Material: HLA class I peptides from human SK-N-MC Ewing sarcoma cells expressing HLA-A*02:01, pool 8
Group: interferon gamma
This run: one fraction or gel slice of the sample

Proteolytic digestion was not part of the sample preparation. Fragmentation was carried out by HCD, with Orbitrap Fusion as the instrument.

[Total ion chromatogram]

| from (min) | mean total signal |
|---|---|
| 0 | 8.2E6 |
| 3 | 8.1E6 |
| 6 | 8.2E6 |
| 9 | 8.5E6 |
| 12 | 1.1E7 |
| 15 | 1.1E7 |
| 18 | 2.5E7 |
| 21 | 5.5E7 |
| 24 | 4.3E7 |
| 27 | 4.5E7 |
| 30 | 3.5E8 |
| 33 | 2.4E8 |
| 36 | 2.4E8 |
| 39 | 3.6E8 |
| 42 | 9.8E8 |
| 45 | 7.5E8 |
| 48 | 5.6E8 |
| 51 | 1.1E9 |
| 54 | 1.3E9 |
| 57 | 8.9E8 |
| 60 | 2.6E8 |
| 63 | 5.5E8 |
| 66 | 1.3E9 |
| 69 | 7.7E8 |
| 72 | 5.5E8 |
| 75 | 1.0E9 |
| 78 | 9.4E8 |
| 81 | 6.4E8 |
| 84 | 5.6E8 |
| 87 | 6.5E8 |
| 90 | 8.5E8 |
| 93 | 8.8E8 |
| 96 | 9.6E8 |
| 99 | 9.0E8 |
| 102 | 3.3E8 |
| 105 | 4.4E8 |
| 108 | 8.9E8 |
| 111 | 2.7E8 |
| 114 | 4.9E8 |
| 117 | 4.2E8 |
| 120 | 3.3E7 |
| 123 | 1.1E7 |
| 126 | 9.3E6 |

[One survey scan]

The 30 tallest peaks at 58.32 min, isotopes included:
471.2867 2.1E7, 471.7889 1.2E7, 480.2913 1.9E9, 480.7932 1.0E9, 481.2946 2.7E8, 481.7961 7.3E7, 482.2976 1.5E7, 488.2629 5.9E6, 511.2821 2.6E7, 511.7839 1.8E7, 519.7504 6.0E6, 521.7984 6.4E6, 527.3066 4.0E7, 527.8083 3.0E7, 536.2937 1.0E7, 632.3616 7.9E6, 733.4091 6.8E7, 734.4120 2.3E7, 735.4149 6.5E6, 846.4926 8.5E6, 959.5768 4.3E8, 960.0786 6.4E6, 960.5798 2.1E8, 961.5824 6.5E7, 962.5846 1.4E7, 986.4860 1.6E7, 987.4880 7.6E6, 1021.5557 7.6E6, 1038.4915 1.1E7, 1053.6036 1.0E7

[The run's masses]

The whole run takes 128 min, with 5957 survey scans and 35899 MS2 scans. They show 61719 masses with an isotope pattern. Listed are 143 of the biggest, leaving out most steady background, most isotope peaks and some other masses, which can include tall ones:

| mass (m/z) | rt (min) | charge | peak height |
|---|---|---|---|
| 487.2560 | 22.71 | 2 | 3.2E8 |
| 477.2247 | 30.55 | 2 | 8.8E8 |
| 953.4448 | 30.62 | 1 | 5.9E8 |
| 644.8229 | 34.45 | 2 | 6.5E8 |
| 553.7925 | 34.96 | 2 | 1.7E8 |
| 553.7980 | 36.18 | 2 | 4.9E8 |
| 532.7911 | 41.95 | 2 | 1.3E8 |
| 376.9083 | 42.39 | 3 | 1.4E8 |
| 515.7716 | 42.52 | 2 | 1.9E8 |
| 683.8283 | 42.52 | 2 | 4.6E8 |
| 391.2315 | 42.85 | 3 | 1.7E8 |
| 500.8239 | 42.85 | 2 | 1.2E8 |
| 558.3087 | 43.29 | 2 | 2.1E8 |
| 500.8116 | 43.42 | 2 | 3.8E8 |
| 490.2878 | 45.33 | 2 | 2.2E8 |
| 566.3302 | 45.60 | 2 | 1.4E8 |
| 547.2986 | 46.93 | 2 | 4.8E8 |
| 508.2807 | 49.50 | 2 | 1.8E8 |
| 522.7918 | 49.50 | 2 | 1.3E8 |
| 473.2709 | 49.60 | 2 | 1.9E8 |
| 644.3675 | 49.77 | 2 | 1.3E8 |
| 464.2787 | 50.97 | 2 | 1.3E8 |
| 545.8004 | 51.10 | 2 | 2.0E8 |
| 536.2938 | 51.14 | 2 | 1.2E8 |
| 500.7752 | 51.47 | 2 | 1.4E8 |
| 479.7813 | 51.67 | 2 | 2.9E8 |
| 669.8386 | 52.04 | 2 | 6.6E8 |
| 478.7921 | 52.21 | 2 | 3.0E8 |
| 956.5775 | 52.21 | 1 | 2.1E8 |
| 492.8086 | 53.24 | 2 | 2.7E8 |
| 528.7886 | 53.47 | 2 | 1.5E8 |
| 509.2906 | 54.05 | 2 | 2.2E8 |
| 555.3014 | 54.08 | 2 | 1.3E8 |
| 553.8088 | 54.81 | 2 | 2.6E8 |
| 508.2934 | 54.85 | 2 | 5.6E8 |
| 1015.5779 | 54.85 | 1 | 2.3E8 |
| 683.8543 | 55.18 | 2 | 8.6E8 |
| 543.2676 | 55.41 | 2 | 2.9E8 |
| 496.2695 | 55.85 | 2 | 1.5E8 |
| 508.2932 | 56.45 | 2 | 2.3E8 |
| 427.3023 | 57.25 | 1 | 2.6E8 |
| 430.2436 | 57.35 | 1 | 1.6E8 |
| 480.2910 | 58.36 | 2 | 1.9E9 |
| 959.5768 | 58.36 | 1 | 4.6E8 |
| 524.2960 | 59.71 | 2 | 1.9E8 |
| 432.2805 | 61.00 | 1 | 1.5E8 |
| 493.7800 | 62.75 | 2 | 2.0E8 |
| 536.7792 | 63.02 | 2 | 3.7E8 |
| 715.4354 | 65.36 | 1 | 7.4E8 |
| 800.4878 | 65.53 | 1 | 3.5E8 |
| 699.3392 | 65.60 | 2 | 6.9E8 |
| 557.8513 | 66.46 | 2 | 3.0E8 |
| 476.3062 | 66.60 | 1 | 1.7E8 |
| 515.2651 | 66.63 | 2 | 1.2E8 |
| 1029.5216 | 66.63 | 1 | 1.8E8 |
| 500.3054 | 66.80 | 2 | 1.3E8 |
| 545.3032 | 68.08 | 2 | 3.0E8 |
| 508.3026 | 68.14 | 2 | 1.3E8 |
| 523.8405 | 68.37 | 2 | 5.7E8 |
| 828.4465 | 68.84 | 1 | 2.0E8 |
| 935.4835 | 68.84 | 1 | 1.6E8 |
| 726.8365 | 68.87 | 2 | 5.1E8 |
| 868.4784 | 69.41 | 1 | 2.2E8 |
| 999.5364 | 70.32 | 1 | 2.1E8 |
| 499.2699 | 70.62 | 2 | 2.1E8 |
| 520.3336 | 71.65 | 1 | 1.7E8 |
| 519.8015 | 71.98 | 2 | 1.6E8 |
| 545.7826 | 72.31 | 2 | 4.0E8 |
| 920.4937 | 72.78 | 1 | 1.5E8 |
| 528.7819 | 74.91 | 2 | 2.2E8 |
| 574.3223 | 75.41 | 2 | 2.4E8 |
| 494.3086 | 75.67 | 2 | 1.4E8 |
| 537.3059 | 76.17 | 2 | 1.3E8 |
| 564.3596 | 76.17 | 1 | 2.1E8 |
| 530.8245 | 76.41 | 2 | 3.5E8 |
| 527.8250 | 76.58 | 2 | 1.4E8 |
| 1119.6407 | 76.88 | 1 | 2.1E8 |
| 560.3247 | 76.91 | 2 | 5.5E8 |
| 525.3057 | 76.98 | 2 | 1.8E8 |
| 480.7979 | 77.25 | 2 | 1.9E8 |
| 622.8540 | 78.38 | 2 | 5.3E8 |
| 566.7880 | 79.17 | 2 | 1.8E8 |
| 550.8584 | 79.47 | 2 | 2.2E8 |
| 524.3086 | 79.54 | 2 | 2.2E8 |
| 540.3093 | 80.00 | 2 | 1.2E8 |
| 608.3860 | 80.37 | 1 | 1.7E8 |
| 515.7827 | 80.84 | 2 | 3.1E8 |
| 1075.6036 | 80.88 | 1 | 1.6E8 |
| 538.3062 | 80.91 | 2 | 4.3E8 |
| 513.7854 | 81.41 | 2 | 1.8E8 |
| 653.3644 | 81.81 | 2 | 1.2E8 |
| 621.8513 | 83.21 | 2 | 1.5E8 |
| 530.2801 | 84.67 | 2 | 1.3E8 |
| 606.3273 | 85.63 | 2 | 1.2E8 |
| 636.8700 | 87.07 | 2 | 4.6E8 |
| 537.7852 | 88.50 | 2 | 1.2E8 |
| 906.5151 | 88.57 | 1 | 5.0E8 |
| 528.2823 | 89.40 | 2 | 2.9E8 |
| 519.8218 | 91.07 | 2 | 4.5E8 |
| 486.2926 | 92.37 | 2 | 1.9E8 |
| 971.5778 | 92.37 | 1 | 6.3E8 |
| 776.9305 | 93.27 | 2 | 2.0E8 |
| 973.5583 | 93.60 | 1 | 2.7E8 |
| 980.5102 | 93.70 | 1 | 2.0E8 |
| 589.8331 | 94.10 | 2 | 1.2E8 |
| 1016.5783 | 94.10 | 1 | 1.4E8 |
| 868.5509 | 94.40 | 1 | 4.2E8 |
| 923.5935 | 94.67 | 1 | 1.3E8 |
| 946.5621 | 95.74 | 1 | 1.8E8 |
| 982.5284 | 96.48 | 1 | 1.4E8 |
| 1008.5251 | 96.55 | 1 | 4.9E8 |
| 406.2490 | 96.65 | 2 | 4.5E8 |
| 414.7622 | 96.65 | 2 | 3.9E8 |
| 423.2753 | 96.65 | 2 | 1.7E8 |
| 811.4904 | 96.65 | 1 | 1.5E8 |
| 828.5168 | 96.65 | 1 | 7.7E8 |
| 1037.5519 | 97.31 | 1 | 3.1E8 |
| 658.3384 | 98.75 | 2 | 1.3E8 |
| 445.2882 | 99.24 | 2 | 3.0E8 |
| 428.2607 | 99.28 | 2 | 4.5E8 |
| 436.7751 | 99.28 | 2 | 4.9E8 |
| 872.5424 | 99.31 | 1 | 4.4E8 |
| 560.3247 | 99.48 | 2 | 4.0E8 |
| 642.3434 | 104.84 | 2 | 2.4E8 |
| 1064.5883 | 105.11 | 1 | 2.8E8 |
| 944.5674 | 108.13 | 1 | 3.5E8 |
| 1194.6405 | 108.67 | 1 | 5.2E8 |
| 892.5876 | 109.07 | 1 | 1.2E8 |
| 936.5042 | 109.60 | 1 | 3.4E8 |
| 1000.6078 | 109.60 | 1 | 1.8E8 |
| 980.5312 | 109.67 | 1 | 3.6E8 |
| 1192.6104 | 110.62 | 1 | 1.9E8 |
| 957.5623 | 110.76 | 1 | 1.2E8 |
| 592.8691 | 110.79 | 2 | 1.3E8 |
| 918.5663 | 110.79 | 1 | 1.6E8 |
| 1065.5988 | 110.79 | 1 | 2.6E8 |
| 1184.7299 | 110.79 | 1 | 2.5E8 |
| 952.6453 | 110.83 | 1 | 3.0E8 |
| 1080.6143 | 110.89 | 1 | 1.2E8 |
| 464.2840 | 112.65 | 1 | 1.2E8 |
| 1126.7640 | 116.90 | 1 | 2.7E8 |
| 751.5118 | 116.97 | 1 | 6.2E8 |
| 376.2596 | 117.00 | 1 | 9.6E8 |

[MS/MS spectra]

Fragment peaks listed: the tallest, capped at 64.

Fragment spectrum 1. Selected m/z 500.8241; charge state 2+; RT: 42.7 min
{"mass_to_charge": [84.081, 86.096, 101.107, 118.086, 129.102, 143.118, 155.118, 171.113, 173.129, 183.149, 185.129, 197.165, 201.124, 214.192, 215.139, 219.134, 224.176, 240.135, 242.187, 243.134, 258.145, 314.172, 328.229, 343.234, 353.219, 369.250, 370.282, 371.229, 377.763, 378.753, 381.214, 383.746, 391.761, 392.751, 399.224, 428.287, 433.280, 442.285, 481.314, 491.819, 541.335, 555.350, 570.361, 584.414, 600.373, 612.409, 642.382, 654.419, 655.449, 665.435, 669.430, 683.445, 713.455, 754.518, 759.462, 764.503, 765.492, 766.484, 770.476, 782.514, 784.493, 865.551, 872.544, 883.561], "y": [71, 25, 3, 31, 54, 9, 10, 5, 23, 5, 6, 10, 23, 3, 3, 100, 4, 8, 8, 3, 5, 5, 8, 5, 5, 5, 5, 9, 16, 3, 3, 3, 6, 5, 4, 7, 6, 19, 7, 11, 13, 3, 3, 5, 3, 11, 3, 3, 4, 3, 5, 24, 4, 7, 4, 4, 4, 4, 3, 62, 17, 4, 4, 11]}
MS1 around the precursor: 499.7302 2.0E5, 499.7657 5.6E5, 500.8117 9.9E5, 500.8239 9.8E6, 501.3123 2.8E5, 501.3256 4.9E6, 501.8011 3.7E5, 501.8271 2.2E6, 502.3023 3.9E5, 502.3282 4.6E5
Peptide: KIKEIAVTV, near certain, 99%
Peak assignments:
y1 118.086
y2 219.134
y7 759.462
y8 872.544
b2 242.187
b3 370.282
b5 612.409
b6 683.445
b7 782.514
b7^2+ 391.761
b8 883.561
b8^2+ 442.285
y2-H2O 201.124
y4-H2O 371.229
b2-H2O 224.176
b4-H2O 481.314
b6-H2O 665.435
b7-H2O 764.503
b7-NH3 765.492
b8-H2O 865.551
b8-H2O^2+ 433.280
a1 101.107
a2 214.192
a5 584.414
a6 655.449
a7 754.518
parent-H2O^2+ 491.819
int(AV-CO) 143.118
int(AV) 171.113
int(IA) 185.129
int(EI-CO) 215.139
int(KE-H2O) 240.135
int(EI) 243.134
int(KE) 258.145
int(EIA) 314.172
imm K-NH3 84.081
imm L/I 86.096

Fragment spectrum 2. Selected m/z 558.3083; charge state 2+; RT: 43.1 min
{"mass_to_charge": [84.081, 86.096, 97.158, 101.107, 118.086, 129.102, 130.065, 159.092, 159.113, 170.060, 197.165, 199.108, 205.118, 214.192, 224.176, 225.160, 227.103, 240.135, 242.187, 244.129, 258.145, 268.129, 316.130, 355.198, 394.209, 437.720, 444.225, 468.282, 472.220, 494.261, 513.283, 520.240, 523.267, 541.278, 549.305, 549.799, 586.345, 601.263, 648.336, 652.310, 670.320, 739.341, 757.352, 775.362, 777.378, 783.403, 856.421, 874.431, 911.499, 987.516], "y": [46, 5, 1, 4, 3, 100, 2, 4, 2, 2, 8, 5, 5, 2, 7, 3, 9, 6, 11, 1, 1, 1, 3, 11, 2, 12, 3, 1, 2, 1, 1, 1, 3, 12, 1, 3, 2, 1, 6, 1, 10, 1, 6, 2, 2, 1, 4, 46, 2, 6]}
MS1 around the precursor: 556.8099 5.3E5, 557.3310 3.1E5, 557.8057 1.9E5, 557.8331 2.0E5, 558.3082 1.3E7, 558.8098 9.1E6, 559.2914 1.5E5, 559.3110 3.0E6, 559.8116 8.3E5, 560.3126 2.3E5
Peptide: KLPEKWESV, near certain, 99%
Peak assignments:
y1 118.086
y2 205.118
y4 520.240
y5 648.336
y6 777.378
y7 874.431
y7^2+ 437.720
y8 987.516
y8^2+ 494.261
b2 242.187
b4 468.282
b7 911.499
y7-H2O 856.421
b2-H2O 224.176
b2-NH3 225.160
a1 101.107
a2 214.192
parent-H2O^2+ 549.305
parent-NH3^2+ 549.799
int(PEK) 355.198
int(EKW) 444.225
int(PEKW) 541.278
int(PEKWE) 670.320
int(PEKWES) 757.352
imm K-NH3 84.081
imm L/I 86.096
imm W 159.092

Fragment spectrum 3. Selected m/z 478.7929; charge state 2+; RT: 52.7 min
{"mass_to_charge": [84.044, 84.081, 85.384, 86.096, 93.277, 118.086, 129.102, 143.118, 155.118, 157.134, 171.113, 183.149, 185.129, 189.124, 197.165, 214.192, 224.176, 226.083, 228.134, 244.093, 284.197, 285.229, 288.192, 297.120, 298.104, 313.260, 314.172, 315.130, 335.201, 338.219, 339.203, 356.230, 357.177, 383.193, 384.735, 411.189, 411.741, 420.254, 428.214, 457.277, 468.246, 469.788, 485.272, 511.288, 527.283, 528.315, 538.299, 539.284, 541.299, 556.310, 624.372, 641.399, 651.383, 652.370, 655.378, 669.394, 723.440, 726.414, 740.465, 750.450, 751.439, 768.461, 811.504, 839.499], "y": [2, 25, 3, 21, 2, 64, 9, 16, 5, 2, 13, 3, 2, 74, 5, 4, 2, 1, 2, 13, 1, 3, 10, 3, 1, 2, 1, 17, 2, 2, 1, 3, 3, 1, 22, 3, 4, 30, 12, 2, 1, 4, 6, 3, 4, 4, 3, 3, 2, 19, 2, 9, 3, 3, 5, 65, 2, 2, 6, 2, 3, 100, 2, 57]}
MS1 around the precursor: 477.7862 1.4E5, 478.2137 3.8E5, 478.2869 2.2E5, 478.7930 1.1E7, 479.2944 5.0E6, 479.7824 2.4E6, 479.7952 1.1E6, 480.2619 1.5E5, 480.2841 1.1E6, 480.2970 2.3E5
Peptide: KINEAIVAV, near certain, 99%
Peak assignments:
y1 118.086
y2 189.124
y3 288.192
b3 356.230
b4 485.272
b5 556.310
b6 669.394
b6^2+ 335.201
b7 768.461
b7^2+ 384.735
b8 839.499
b8^2+ 420.254
y2-H2O 171.113
b2-H2O 224.176
b3-H2O 338.219
b3-NH3 339.203
b4-NH3 468.246
b5-H2O 538.299
b5-NH3 539.284
b6-H2O 651.383
b6-NH3 652.370
b7-H2O 750.450
b7-NH3 751.439
b8-NH3^2+ 411.741
a2 214.192
a4 457.277
a5 528.315
a6 641.399
a7 740.465
a8 811.504
parent-H2O^2+ 469.788
int(AI-CO) 157.134
int(AI) 185.129
int(NE-H2O) 226.083
int(IN) 228.134
int(NE) 244.093
int(AIV) 284.197
int(NEA-H2O) 297.120
int(EAI) 314.172
int(NEA) 315.130
int(INE) 357.177
int(INEA) 428.214
imm E-H2O 84.044
imm K-NH3 84.081
imm L/I 86.096

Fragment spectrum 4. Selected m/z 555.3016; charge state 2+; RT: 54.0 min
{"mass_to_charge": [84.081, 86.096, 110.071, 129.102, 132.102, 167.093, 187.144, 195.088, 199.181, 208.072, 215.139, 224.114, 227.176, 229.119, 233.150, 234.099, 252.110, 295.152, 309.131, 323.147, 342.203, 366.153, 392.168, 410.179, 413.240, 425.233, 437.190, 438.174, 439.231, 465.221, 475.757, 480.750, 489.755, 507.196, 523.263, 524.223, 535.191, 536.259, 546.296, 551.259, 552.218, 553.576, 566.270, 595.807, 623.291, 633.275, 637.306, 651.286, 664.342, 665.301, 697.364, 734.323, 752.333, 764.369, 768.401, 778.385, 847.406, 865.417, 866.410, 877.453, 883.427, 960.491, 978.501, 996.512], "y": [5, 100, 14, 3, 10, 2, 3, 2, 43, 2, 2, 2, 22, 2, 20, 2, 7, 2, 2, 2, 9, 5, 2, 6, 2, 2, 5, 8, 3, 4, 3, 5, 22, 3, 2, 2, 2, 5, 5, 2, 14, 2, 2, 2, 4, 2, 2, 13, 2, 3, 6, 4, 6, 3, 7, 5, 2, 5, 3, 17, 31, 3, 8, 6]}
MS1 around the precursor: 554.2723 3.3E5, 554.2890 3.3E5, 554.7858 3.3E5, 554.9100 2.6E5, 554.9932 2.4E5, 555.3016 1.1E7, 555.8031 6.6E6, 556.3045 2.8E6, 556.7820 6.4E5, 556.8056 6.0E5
Peptide: ILDAGGHNVTI, near certain, 99%
Peak assignments:
y1 132.102
y2 233.150
y7 697.364
y8 768.401
y9 883.427
y10 996.512
b2 227.176
b3 342.203
b4 413.240
b7 664.342
b8 778.385
b9 877.453
b9^2+ 439.231
b10 978.501
b10^2+ 489.755
y2-H2O 215.139
y9-H2O 865.417
y9-NH3 866.410
b10-H2O 960.491
b10-H2O^2+ 480.750
a2 199.181
parent-H2O^2+ 546.296
int(GH-CO) 167.093
int(GH) 195.088
int(HN-CO) 224.114
int(LD) 229.119
int(HN) 252.110
int(GHN) 309.131
int(AGGH) 323.147
int(GGHN) 366.153
imm L/I 86.096
imm H 110.071

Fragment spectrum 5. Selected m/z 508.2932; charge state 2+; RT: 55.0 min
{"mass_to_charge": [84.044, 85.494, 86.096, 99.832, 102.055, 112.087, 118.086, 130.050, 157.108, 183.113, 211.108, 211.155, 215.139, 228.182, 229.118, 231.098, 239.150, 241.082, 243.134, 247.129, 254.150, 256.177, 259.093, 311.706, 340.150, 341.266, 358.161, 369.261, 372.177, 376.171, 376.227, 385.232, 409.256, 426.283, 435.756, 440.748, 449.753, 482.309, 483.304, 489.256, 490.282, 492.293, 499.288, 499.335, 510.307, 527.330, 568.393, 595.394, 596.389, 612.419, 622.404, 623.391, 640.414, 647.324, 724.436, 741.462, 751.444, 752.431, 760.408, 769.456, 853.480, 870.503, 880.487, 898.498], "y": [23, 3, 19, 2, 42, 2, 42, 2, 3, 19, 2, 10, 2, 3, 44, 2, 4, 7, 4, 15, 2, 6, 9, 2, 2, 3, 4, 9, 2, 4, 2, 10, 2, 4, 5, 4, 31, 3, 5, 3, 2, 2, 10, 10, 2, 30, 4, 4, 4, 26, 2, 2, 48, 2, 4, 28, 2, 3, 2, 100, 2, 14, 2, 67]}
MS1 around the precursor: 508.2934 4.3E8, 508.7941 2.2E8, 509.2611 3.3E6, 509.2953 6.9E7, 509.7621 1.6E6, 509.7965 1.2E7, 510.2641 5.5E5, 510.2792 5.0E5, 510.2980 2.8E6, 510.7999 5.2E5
Peptide: RVIGTLEEV, near certain, 99%
Peak assignments:
y1 118.086
y2 247.129
y3 376.171
y4 489.256
y6 647.324
y7 760.408
b2 256.177
b3 369.261
b4 426.283
b5 527.330
b6 640.414
b7 769.456
b7^2+ 385.232
b8 898.498
b8^2+ 449.753
y2-H2O 229.118
y3-H2O 358.161
b2-NH3 239.150
b4-NH3 409.256
b5-NH3 510.307
b6-H2O 622.404
b6-NH3 623.391
b6-H2O^2+ 311.706
b7-H2O 751.444
b7-NH3 752.431
b7-H2O^2+ 376.227
b8-H2O 880.487
b8-H2O^2+ 440.748
a2 228.182
a3 341.266
a5 499.335
a6 612.419
a7 741.462
a8 870.503
parent-H2O^2+ 499.288
int(TL) 215.139
int(EE-CO) 231.098
int(EE-H2O) 241.082
int(LE) 243.134
int(EE) 259.093
int(LEE) 372.177
imm E-H2O 84.044
imm L/I 86.096
imm E 102.055
imm R-NH3 112.087

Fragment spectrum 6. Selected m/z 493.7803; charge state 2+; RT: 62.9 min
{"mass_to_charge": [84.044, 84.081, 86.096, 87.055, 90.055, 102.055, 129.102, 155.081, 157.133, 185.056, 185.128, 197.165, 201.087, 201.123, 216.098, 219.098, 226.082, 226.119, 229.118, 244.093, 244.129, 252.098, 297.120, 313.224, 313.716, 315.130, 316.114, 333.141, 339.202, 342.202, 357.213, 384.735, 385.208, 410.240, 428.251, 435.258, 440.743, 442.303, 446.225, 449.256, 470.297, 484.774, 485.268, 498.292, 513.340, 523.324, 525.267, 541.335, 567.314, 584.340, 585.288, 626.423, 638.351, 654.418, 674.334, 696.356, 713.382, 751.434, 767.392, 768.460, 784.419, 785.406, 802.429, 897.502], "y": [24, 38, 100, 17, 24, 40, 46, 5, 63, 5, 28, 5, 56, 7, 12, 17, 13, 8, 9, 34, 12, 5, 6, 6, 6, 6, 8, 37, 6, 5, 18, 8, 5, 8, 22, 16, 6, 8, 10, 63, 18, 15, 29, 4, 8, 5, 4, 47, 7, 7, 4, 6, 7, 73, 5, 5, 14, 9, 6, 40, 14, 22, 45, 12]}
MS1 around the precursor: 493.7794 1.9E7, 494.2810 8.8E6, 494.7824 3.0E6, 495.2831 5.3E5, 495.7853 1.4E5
Peptide: ALKDLINEA, near certain, 99%
Peak assignments:
y1 90.055
y2 219.098
y3 333.141
y4 446.225
y6 674.334
y7 802.429
b2 185.128
b3 313.224
b4 428.251
b5 541.335
b6 654.418
b7 768.460
b7^2+ 384.735
b8 897.502
b8^2+ 449.256
y2-H2O 201.087
y3-H2O 315.130
y3-NH3 316.114
y7-H2O 784.419
y7-NH3 785.406
b4-H2O 410.240
b5-H2O 523.324
b7-NH3 751.434
b8-NH3^2+ 440.743
a2 157.133
a5 513.340
a6 626.423
parent-H2O^2+ 484.774
parent-NH3^2+ 485.268
int(DL-CO) 201.123
int(NE-CO) 216.098
int(NE-H2O) 226.082
int(DL) 229.118
int(NE) 244.093
int(KD) 244.129
int(DLI) 342.202
int(LKD) 357.213
int(LKDL) 470.297
imm E-H2O 84.044
imm K-NH3 84.081
imm L/I 86.096
imm N 87.055
imm E 102.055

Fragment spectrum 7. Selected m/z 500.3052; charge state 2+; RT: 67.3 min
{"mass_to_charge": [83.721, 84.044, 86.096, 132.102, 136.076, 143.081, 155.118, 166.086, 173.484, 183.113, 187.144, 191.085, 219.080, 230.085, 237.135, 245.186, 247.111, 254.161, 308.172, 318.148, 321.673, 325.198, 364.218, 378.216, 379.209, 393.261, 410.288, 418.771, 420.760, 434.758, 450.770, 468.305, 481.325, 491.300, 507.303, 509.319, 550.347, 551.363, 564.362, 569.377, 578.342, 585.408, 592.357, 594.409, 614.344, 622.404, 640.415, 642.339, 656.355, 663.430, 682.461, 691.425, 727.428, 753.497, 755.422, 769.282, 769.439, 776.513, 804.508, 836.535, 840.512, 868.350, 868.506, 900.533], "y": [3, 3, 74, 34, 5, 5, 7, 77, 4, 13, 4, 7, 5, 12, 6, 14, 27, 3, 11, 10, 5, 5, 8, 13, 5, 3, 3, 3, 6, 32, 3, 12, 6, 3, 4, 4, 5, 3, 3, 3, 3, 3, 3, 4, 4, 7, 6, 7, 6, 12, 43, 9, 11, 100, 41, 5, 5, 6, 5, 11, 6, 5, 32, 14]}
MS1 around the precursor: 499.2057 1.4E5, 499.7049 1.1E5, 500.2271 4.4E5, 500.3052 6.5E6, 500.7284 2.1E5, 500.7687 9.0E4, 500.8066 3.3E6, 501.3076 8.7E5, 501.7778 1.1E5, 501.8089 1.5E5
Peptide: VM(+15.99)APRALLL, near certain, 99%
Peak assignments:
y1 132.102
y2 245.186
y5 585.408
y6 682.461
y7 753.497
y8 900.533
y8^2+ 450.770
b2 247.111
b3 318.148
b6 642.339
b6^2+ 321.673
b7 755.422
b7^2+ 378.216
b8 868.506
b8^2+ 434.758
y8-CH4SO 836.535
y8-CH4SO^2+ 418.771
b2-CH4SO 183.113
b5-CH4SO 507.303
b6-CH4SO 578.342
b7-CH4SO 691.425
b8-CH4SO 804.508
a6 614.344
a7 727.428
a8 840.512
parent-CH4SO^2+ 468.305
parent-H2O^2+ 491.300
int(M(+15.99)A-CO) 191.085
int(M(+15.99)A) 219.080
int(PR) 254.161
int(APR) 325.198
int(PRALL) 551.363
imm L/I 86.096

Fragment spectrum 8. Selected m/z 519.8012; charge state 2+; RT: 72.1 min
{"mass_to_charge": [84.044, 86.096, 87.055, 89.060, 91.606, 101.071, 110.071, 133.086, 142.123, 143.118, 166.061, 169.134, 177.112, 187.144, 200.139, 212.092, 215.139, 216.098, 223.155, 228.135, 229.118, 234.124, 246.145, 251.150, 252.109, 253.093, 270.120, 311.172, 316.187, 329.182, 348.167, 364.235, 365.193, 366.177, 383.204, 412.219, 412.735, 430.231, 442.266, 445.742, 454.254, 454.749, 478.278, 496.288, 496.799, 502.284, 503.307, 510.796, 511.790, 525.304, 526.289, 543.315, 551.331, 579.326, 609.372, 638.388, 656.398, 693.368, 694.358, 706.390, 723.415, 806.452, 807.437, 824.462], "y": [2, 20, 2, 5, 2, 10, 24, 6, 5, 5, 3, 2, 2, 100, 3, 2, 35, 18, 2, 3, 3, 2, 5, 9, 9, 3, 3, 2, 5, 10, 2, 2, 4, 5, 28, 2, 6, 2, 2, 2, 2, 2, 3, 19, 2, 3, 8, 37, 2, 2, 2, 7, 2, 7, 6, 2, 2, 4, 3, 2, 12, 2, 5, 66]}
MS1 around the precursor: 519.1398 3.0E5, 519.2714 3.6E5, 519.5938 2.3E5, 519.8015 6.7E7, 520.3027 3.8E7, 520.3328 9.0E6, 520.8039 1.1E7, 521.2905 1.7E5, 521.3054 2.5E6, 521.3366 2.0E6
Peptide: TLTNIIHNL, near certain, 99%
Peak assignments:
y2 246.145
y3 383.204
y4 496.288
y5 609.372
y6 723.415
y7 824.462
y7^2+ 412.735
b2 215.139
b3 316.187
b4 430.231
b5 543.315
b6 656.398
b8^2+ 454.254
y2-H2O 228.135
y2-NH3 229.118
y3-H2O 365.193
y3-NH3 366.177
y4-H2O 478.278
y6-NH3 706.390
y7-H2O 806.452
y7-NH3 807.437
b4-H2O 412.219
b5-H2O 525.304
b5-NH3 526.289
b6-H2O 638.388
b8-NH3^2+ 445.742
a2 187.144
parent-H2O^2+ 510.796
int(TN) 216.098
int(IH-CO) 223.155
int(IH) 251.150
int(HN) 252.109
int(LTN-H2O) 311.172
int(LTN) 329.182
int(IIH) 364.235
int(LTNI) 442.266
imm L/I 86.096
imm N 87.055
imm H 110.071

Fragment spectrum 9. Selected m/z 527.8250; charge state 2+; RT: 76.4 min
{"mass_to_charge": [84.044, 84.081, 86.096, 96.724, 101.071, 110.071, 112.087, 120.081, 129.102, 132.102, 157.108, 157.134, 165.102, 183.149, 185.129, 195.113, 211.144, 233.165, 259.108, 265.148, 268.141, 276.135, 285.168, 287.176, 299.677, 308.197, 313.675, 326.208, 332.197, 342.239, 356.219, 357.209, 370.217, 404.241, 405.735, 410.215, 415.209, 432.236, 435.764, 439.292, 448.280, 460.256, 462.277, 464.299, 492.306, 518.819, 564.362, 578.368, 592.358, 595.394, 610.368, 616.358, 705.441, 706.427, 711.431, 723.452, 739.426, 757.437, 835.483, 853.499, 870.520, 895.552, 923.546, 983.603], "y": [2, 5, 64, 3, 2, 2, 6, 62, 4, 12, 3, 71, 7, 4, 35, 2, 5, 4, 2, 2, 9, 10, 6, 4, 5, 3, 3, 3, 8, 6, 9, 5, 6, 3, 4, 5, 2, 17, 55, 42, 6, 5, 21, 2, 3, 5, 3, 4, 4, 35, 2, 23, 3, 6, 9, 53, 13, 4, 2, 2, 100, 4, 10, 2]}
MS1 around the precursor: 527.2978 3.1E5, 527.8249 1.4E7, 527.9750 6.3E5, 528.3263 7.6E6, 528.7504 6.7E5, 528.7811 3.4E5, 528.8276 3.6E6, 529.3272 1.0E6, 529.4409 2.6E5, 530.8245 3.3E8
Peptide: ALFQRPPLI, near certain, 99%
Peak assignments:
y1 132.102
y3 342.239
y4 439.292
y5 595.394
y6 723.452
y7 870.520
y7^2+ 435.764
y8 983.603
y8^2+ 492.306
b2 185.129
b3 332.197
b4 460.256
b5 616.358
b6^2+ 357.209
b7^2+ 405.735
b8 923.546
b8^2+ 462.277
y5-NH3 578.368
y6-NH3 706.427
y7-NH3 853.499
b5-H2O^2+ 299.677
a2 157.134
a8 895.552
parent-H2O^2+ 518.819
int(PL-CO) 183.149
int(PP) 195.113
int(PL) 211.144
int(FQ) 276.135
int(QR) 285.168
int(PPL) 308.197
int(FQR) 432.236
int(RPPL) 464.299
imm Q-NH3 84.044
imm L/I 86.096
imm Q 101.071
imm R-NH3 112.087
imm F 120.081

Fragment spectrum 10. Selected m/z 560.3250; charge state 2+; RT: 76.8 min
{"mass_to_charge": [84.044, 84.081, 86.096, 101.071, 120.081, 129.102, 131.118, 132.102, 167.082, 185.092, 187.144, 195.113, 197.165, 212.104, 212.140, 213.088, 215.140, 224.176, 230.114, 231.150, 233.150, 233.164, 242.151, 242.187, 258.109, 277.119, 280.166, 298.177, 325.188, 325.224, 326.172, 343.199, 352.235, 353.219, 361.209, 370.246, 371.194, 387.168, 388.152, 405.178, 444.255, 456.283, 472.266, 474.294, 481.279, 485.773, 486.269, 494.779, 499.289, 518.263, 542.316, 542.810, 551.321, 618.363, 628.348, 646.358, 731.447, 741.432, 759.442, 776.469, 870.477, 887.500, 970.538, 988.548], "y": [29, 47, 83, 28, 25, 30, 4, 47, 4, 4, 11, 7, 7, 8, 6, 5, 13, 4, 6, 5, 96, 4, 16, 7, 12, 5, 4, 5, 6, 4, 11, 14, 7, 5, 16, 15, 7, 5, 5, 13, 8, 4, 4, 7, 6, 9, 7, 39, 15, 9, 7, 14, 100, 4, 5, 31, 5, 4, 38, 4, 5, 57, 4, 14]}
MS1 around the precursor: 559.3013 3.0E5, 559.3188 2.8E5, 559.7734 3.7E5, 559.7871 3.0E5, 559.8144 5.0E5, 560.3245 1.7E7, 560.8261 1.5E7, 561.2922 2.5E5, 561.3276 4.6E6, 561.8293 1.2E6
Peptide: KLQEFLQTL, near certain, 99%
Peak assignments:
y1 132.102
y2 233.150
y3 361.209
y4 474.294
b2 242.187
b3 370.246
b4 499.289
b5 646.358
b6 759.442
b7 887.500
b7^2+ 444.255
b8 988.548
b8^2+ 494.779
y2-H2O 215.140
y3-H2O 343.199
y4-H2O 456.283
b2-H2O 224.176
b3-H2O 352.235
b3-NH3 353.219
b4-H2O 481.279
b5-H2O 628.348
b6-H2O 741.432
b7-NH3 870.477
b8-H2O 970.538
b8-H2O^2+ 485.773
b8-NH3^2+ 486.269
a5 618.363
a6 731.447
parent-H2O^2+ 551.321
int(QT-H2O) 212.104
int(QT) 230.114
int(LQ) 242.151
int(QE) 258.109
int(EF) 277.119
int(LQE) 371.194
int(QEF-H2O) 387.168
int(QEF) 405.178
int(LQEF) 518.263
imm E-H2O 84.044
imm K-NH3 84.081
imm L/I 86.096
imm Q 101.071
imm F 120.081

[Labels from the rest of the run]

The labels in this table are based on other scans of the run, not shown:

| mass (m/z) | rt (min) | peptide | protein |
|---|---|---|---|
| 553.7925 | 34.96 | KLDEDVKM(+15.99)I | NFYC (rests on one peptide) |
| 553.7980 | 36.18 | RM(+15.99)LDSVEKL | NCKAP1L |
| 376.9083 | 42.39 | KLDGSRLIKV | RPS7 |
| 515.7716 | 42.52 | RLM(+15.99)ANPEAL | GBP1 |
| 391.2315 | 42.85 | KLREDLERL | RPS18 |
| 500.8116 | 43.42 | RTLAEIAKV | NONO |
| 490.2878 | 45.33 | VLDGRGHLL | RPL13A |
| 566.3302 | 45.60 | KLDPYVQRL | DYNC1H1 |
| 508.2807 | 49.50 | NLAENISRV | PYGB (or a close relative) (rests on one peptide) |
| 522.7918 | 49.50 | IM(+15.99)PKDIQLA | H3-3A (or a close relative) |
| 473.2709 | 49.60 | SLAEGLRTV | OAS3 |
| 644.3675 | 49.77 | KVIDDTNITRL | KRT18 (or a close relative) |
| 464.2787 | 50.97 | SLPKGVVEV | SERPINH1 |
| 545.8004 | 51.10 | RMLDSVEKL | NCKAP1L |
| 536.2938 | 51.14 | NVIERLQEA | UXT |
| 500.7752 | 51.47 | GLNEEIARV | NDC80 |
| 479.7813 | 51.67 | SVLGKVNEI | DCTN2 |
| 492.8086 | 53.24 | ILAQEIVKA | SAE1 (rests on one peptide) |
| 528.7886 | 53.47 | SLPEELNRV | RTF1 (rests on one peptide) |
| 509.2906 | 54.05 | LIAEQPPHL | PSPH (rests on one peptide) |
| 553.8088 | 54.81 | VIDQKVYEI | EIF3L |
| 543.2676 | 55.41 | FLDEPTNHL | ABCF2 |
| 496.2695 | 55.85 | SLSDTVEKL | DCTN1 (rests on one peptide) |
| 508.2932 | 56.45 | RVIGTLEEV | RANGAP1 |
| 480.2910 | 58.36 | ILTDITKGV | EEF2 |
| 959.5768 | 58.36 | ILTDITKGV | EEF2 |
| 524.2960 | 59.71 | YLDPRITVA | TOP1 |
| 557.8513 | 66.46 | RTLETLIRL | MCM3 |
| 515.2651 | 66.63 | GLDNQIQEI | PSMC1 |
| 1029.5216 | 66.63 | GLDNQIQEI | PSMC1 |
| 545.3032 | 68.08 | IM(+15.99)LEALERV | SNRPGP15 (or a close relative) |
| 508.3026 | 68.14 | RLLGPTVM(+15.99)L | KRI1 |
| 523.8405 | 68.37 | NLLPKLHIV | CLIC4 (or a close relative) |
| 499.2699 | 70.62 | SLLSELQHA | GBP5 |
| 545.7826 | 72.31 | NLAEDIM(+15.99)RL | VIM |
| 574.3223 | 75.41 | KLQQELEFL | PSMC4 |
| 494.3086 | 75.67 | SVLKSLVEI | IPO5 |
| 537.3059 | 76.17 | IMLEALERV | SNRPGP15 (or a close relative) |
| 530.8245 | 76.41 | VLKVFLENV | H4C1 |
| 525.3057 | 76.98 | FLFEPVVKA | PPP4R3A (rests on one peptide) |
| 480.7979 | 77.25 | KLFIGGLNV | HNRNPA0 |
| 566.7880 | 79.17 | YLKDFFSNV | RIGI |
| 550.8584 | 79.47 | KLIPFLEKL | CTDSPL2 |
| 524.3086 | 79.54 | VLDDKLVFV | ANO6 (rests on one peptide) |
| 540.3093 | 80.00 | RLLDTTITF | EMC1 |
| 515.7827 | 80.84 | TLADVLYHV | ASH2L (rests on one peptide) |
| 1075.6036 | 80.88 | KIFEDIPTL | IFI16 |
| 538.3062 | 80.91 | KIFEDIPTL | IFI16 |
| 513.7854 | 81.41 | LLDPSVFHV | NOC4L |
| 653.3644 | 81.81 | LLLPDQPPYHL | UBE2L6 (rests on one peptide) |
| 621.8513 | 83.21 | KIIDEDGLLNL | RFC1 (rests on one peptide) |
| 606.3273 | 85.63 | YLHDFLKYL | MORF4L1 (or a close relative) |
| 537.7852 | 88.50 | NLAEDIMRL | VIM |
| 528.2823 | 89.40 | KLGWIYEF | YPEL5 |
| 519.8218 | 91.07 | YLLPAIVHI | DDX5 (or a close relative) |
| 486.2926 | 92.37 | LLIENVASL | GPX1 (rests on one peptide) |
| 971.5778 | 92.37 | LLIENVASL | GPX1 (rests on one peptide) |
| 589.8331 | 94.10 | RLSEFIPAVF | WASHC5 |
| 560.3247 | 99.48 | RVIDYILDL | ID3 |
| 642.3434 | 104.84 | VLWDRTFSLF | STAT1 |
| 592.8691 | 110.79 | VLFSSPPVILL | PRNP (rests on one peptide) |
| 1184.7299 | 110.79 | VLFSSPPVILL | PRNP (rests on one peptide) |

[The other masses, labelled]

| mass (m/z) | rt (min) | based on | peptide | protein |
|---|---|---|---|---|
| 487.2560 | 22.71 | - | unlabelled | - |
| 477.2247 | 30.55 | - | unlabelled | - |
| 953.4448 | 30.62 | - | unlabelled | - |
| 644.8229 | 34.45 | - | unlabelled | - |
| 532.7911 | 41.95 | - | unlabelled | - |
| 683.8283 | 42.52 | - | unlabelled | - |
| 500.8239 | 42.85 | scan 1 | KIKEIAVTV | CCT7 |
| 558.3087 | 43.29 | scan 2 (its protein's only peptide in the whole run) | KLPEKWESV | RSL1D1 (rests on one peptide) |
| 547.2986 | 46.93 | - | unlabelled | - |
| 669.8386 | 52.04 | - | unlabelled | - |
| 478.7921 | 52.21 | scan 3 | KINEAIVAV | RTRAF |
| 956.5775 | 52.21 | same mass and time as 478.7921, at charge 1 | KINEAIVAV | RTRAF |
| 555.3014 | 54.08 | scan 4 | ILDAGGHNVTI | PSMD1 |
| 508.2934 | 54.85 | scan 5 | RVIGTLEEV | RANGAP1 |
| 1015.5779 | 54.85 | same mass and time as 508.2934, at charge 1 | RVIGTLEEV | RANGAP1 |
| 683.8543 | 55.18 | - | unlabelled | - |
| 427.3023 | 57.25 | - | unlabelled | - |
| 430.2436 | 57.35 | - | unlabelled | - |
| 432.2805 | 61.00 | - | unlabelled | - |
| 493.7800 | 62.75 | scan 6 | ALKDLINEA | PCNA |
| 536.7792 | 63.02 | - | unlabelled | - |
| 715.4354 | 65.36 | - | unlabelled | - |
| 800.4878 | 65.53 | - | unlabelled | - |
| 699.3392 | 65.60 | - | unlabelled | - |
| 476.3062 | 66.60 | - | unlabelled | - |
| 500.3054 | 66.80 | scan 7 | VM(+15.99)APRALLL | HLA-C |
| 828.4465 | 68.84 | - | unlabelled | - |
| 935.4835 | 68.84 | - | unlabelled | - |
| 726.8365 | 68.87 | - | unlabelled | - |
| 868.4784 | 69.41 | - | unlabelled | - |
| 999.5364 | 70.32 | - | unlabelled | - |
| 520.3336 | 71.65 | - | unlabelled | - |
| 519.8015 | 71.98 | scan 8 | TLTNIIHNL | ORMDL1 |
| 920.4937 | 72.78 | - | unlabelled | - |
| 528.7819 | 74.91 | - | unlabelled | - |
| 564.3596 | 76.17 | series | probably an ethoxylated polymer, in a series with steps of C2H4O | - |
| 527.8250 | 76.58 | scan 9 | ALFQRPPLI | DKC1 |
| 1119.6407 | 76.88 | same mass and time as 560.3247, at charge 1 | KLQEFLQTL | FANCI |
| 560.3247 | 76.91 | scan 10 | KLQEFLQTL | FANCI |
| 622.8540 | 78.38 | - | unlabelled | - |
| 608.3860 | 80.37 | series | probably an ethoxylated polymer, in a series with steps of C2H4O | - |
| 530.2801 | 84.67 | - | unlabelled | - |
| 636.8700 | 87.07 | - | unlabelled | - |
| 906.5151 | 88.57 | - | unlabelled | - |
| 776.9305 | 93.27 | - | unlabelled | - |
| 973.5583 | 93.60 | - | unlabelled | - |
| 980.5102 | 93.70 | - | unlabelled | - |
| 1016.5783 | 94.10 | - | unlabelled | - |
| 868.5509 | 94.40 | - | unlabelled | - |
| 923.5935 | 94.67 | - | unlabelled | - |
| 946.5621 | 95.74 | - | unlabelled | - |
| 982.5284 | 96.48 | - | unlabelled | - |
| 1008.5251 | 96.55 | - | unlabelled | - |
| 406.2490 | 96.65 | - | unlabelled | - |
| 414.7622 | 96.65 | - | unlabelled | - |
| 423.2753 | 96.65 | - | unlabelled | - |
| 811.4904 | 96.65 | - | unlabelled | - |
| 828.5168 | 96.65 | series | probably an ethoxylated polymer, in a series with steps of C2H4O | - |
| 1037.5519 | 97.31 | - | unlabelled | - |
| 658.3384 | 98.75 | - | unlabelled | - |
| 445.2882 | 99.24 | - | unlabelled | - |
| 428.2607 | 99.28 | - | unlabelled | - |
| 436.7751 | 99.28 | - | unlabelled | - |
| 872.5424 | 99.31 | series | probably an ethoxylated polymer, in a series with steps of C2H4O | - |
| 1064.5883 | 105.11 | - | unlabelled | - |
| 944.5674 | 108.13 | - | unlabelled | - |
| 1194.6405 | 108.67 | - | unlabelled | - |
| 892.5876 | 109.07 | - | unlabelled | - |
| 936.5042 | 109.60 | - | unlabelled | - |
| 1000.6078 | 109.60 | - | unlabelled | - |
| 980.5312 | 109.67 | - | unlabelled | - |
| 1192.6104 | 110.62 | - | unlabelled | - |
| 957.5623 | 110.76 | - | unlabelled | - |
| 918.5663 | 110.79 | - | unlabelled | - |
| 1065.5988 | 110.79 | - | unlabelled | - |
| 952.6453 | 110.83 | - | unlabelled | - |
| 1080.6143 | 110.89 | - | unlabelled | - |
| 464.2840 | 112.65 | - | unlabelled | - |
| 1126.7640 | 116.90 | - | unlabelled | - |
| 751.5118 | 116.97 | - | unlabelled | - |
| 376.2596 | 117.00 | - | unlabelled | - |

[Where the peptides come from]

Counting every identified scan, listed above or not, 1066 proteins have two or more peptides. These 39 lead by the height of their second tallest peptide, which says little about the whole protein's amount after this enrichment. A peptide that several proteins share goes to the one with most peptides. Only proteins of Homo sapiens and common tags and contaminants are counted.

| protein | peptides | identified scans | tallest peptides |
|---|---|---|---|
| Keratin, type I cytoskeletal 18 (KRT18, P05783) | 6 | 20 | 1.3E8 1.0E8 3.5E7 |
| Importin-5 (IPO5, O00410) | 3 | 14 | 1.4E8 1.0E8 1.1E7 |
| Nck-associated protein 1-like (NCKAP1L, P55160) | 8 | 79 | 4.9E8 7.1E7 2.8E6 |
| Signal transducer and activator of transcription 6 (STAT6, P42226) | 3 | 5 | 8.7E7 6.4E7 3.1E5 |
| DNA mismatch repair protein Msh2 (MSH2, P43246) | 5 | 14 | 9.8E7 6.0E7 1.5E7 |
| Elongation factor 2 (EEF2, P13639) | 13 | 83 | 1.9E9 5.7E7 3.7E7 |
| THO complex subunit 2 (THOC2, Q8NI27) | 4 | 7 | 8.3E7 5.6E7 4.1E6 |
| Large ribosomal subunit protein uL13 (RPL13A, P40429) | 6 | 24 | 2.2E8 5.4E7 3.9E7 |
| E3 ubiquitin-protein ligase RNF213 (RNF213, Q63HN8) | 7 | 11 | 5.6E7 5.3E7 1.4E6 |
| Eukaryotic translation initiation factor 3 subunit E (EIF3E, P60228) | 3 | 7 | 6.5E7 4.9E7 2.2E6 |
| Cytoplasmic dynein 1 heavy chain 1 (DYNC1H1, Q14204) | 22 | 48 | 1.4E8 4.7E7 2.4E7 |
| Histone H2A type 1-D (H2AC7, P20671) (or a close relative) | 4 | 14 | 6.8E7 4.5E7 8.3E5 |
| Ubiquitin carboxyl-terminal hydrolase 11 (USP11, P51784) | 6 | 28 | 4.7E7 4.3E7 1.2E7 |
| TRPM8 channel-associated factor 1 (TCAF1, Q9Y4C2) | 4 | 18 | 9.8E7 4.3E7 1.9E7 |
| T-complex protein 1 subunit eta (CCT7, Q99832) | 8 | 17 | 1.2E8 4.3E7 3.6E7 |
| Dynactin subunit 2 (DCTN2, Q13561) | 5 | 10 | 2.9E8 4.0E7 7.7E6 |
| Proliferating cell nuclear antigen (PCNA, P12004) | 6 | 27 | 2.0E8 3.2E7 1.5E6 |
| DNA-binding protein inhibitor ID-2 (ID2, Q02363) | 2 | 15 | 6.1E7 3.2E7 |
| Cytochrome c oxidase subunit 2 (MT-CO2, P00403) | 4 | 10 | 4.3E7 3.2E7 1.3E6 |
| Eukaryotic translation initiation factor 4 gamma 1 (EIF4G1, Q04637) | 6 | 27 | 3.4E7 3.1E7 1.0E7 |
| Exosome RNA helicase MTR4 (MTREX, P42285) | 6 | 24 | 4.6E7 3.0E7 1.3E7 |
| Guanylate-binding protein 1 (GBP1, P32455) | 8 | 38 | 1.9E8 2.6E7 8.5E6 |
| Guanine nucleotide-binding protein subunit beta-5 (GNB5, O14775) | 2 | 9 | 5.3E7 2.5E7 |
| L-lactate dehydrogenase B chain (LDHB, P07195) | 8 | 30 | 3.4E7 2.4E7 2.4E7 |
| Dihydropyrimidinase-related protein 2 (DPYSL2, Q16555) | 4 | 19 | 2.1E8 2.4E7 2.9E5 |
| Transitional endoplasmic reticulum ATPase (VCP, P55072) | 4 | 12 | 7.2E7 2.4E7 5.3E6 |
| Signal transducer and activator of transcription 1-alpha/beta (STAT1, P42224) | 6 | 21 | 2.4E8 2.3E7 5.2E5 |
| Bromodomain adjacent to zinc finger domain protein 2A (BAZ2A, Q9UIF9) | 4 | 14 | 3.0E7 2.3E7 9.6E5 |
| DNA replication licensing factor MCM3 (MCM3, P25205) | 3 | 11 | 3.0E8 2.3E7 3.9E6 |
| Pre-mRNA-splicing regulator WTAP (WTAP, Q15007) | 3 | 14 | 5.1E7 2.2E7 3.6E5 |
| Small ribosomal subunit protein eS7 (RPS7, P62081) | 5 | 20 | 1.4E8 2.1E7 1.5E7 |
| DNA (cytosine-5)-methyltransferase 1 (DNMT1, P26358) | 8 | 19 | 2.5E7 2.1E7 9.3E6 |
| Nesprin-2 (SYNE2, Q8WXH0) | 9 | 14 | 2.7E7 2.1E7 1.6E6 |
| Phospholipid-transporting ATPase IH (ATP11A, P98196) | 2 | 8 | 3.2E7 1.9E7 |
| Small COPII coat GTPase SAR1A (SAR1A, Q9NR31) | 2 | 8 | 4.2E7 1.9E7 |
| Proteasome activator complex subunit 4 (PSME4, Q14997) | 3 | 10 | 8.2E7 1.8E7 0 |
| Non-POU domain-containing octamer-binding protein (NONO, Q15233) | 5 | 26 | 3.8E8 1.7E7 2.7E6 |
| Ribosome quality control complex subunit TCF25 (TCF25, Q9BQ70) | 3 | 5 | 2.0E7 1.7E7 3.1E5 |
| Vimentin (VIM, P08670) | 5 | 45 | 4.0E8 1.5E7 2.2E6 |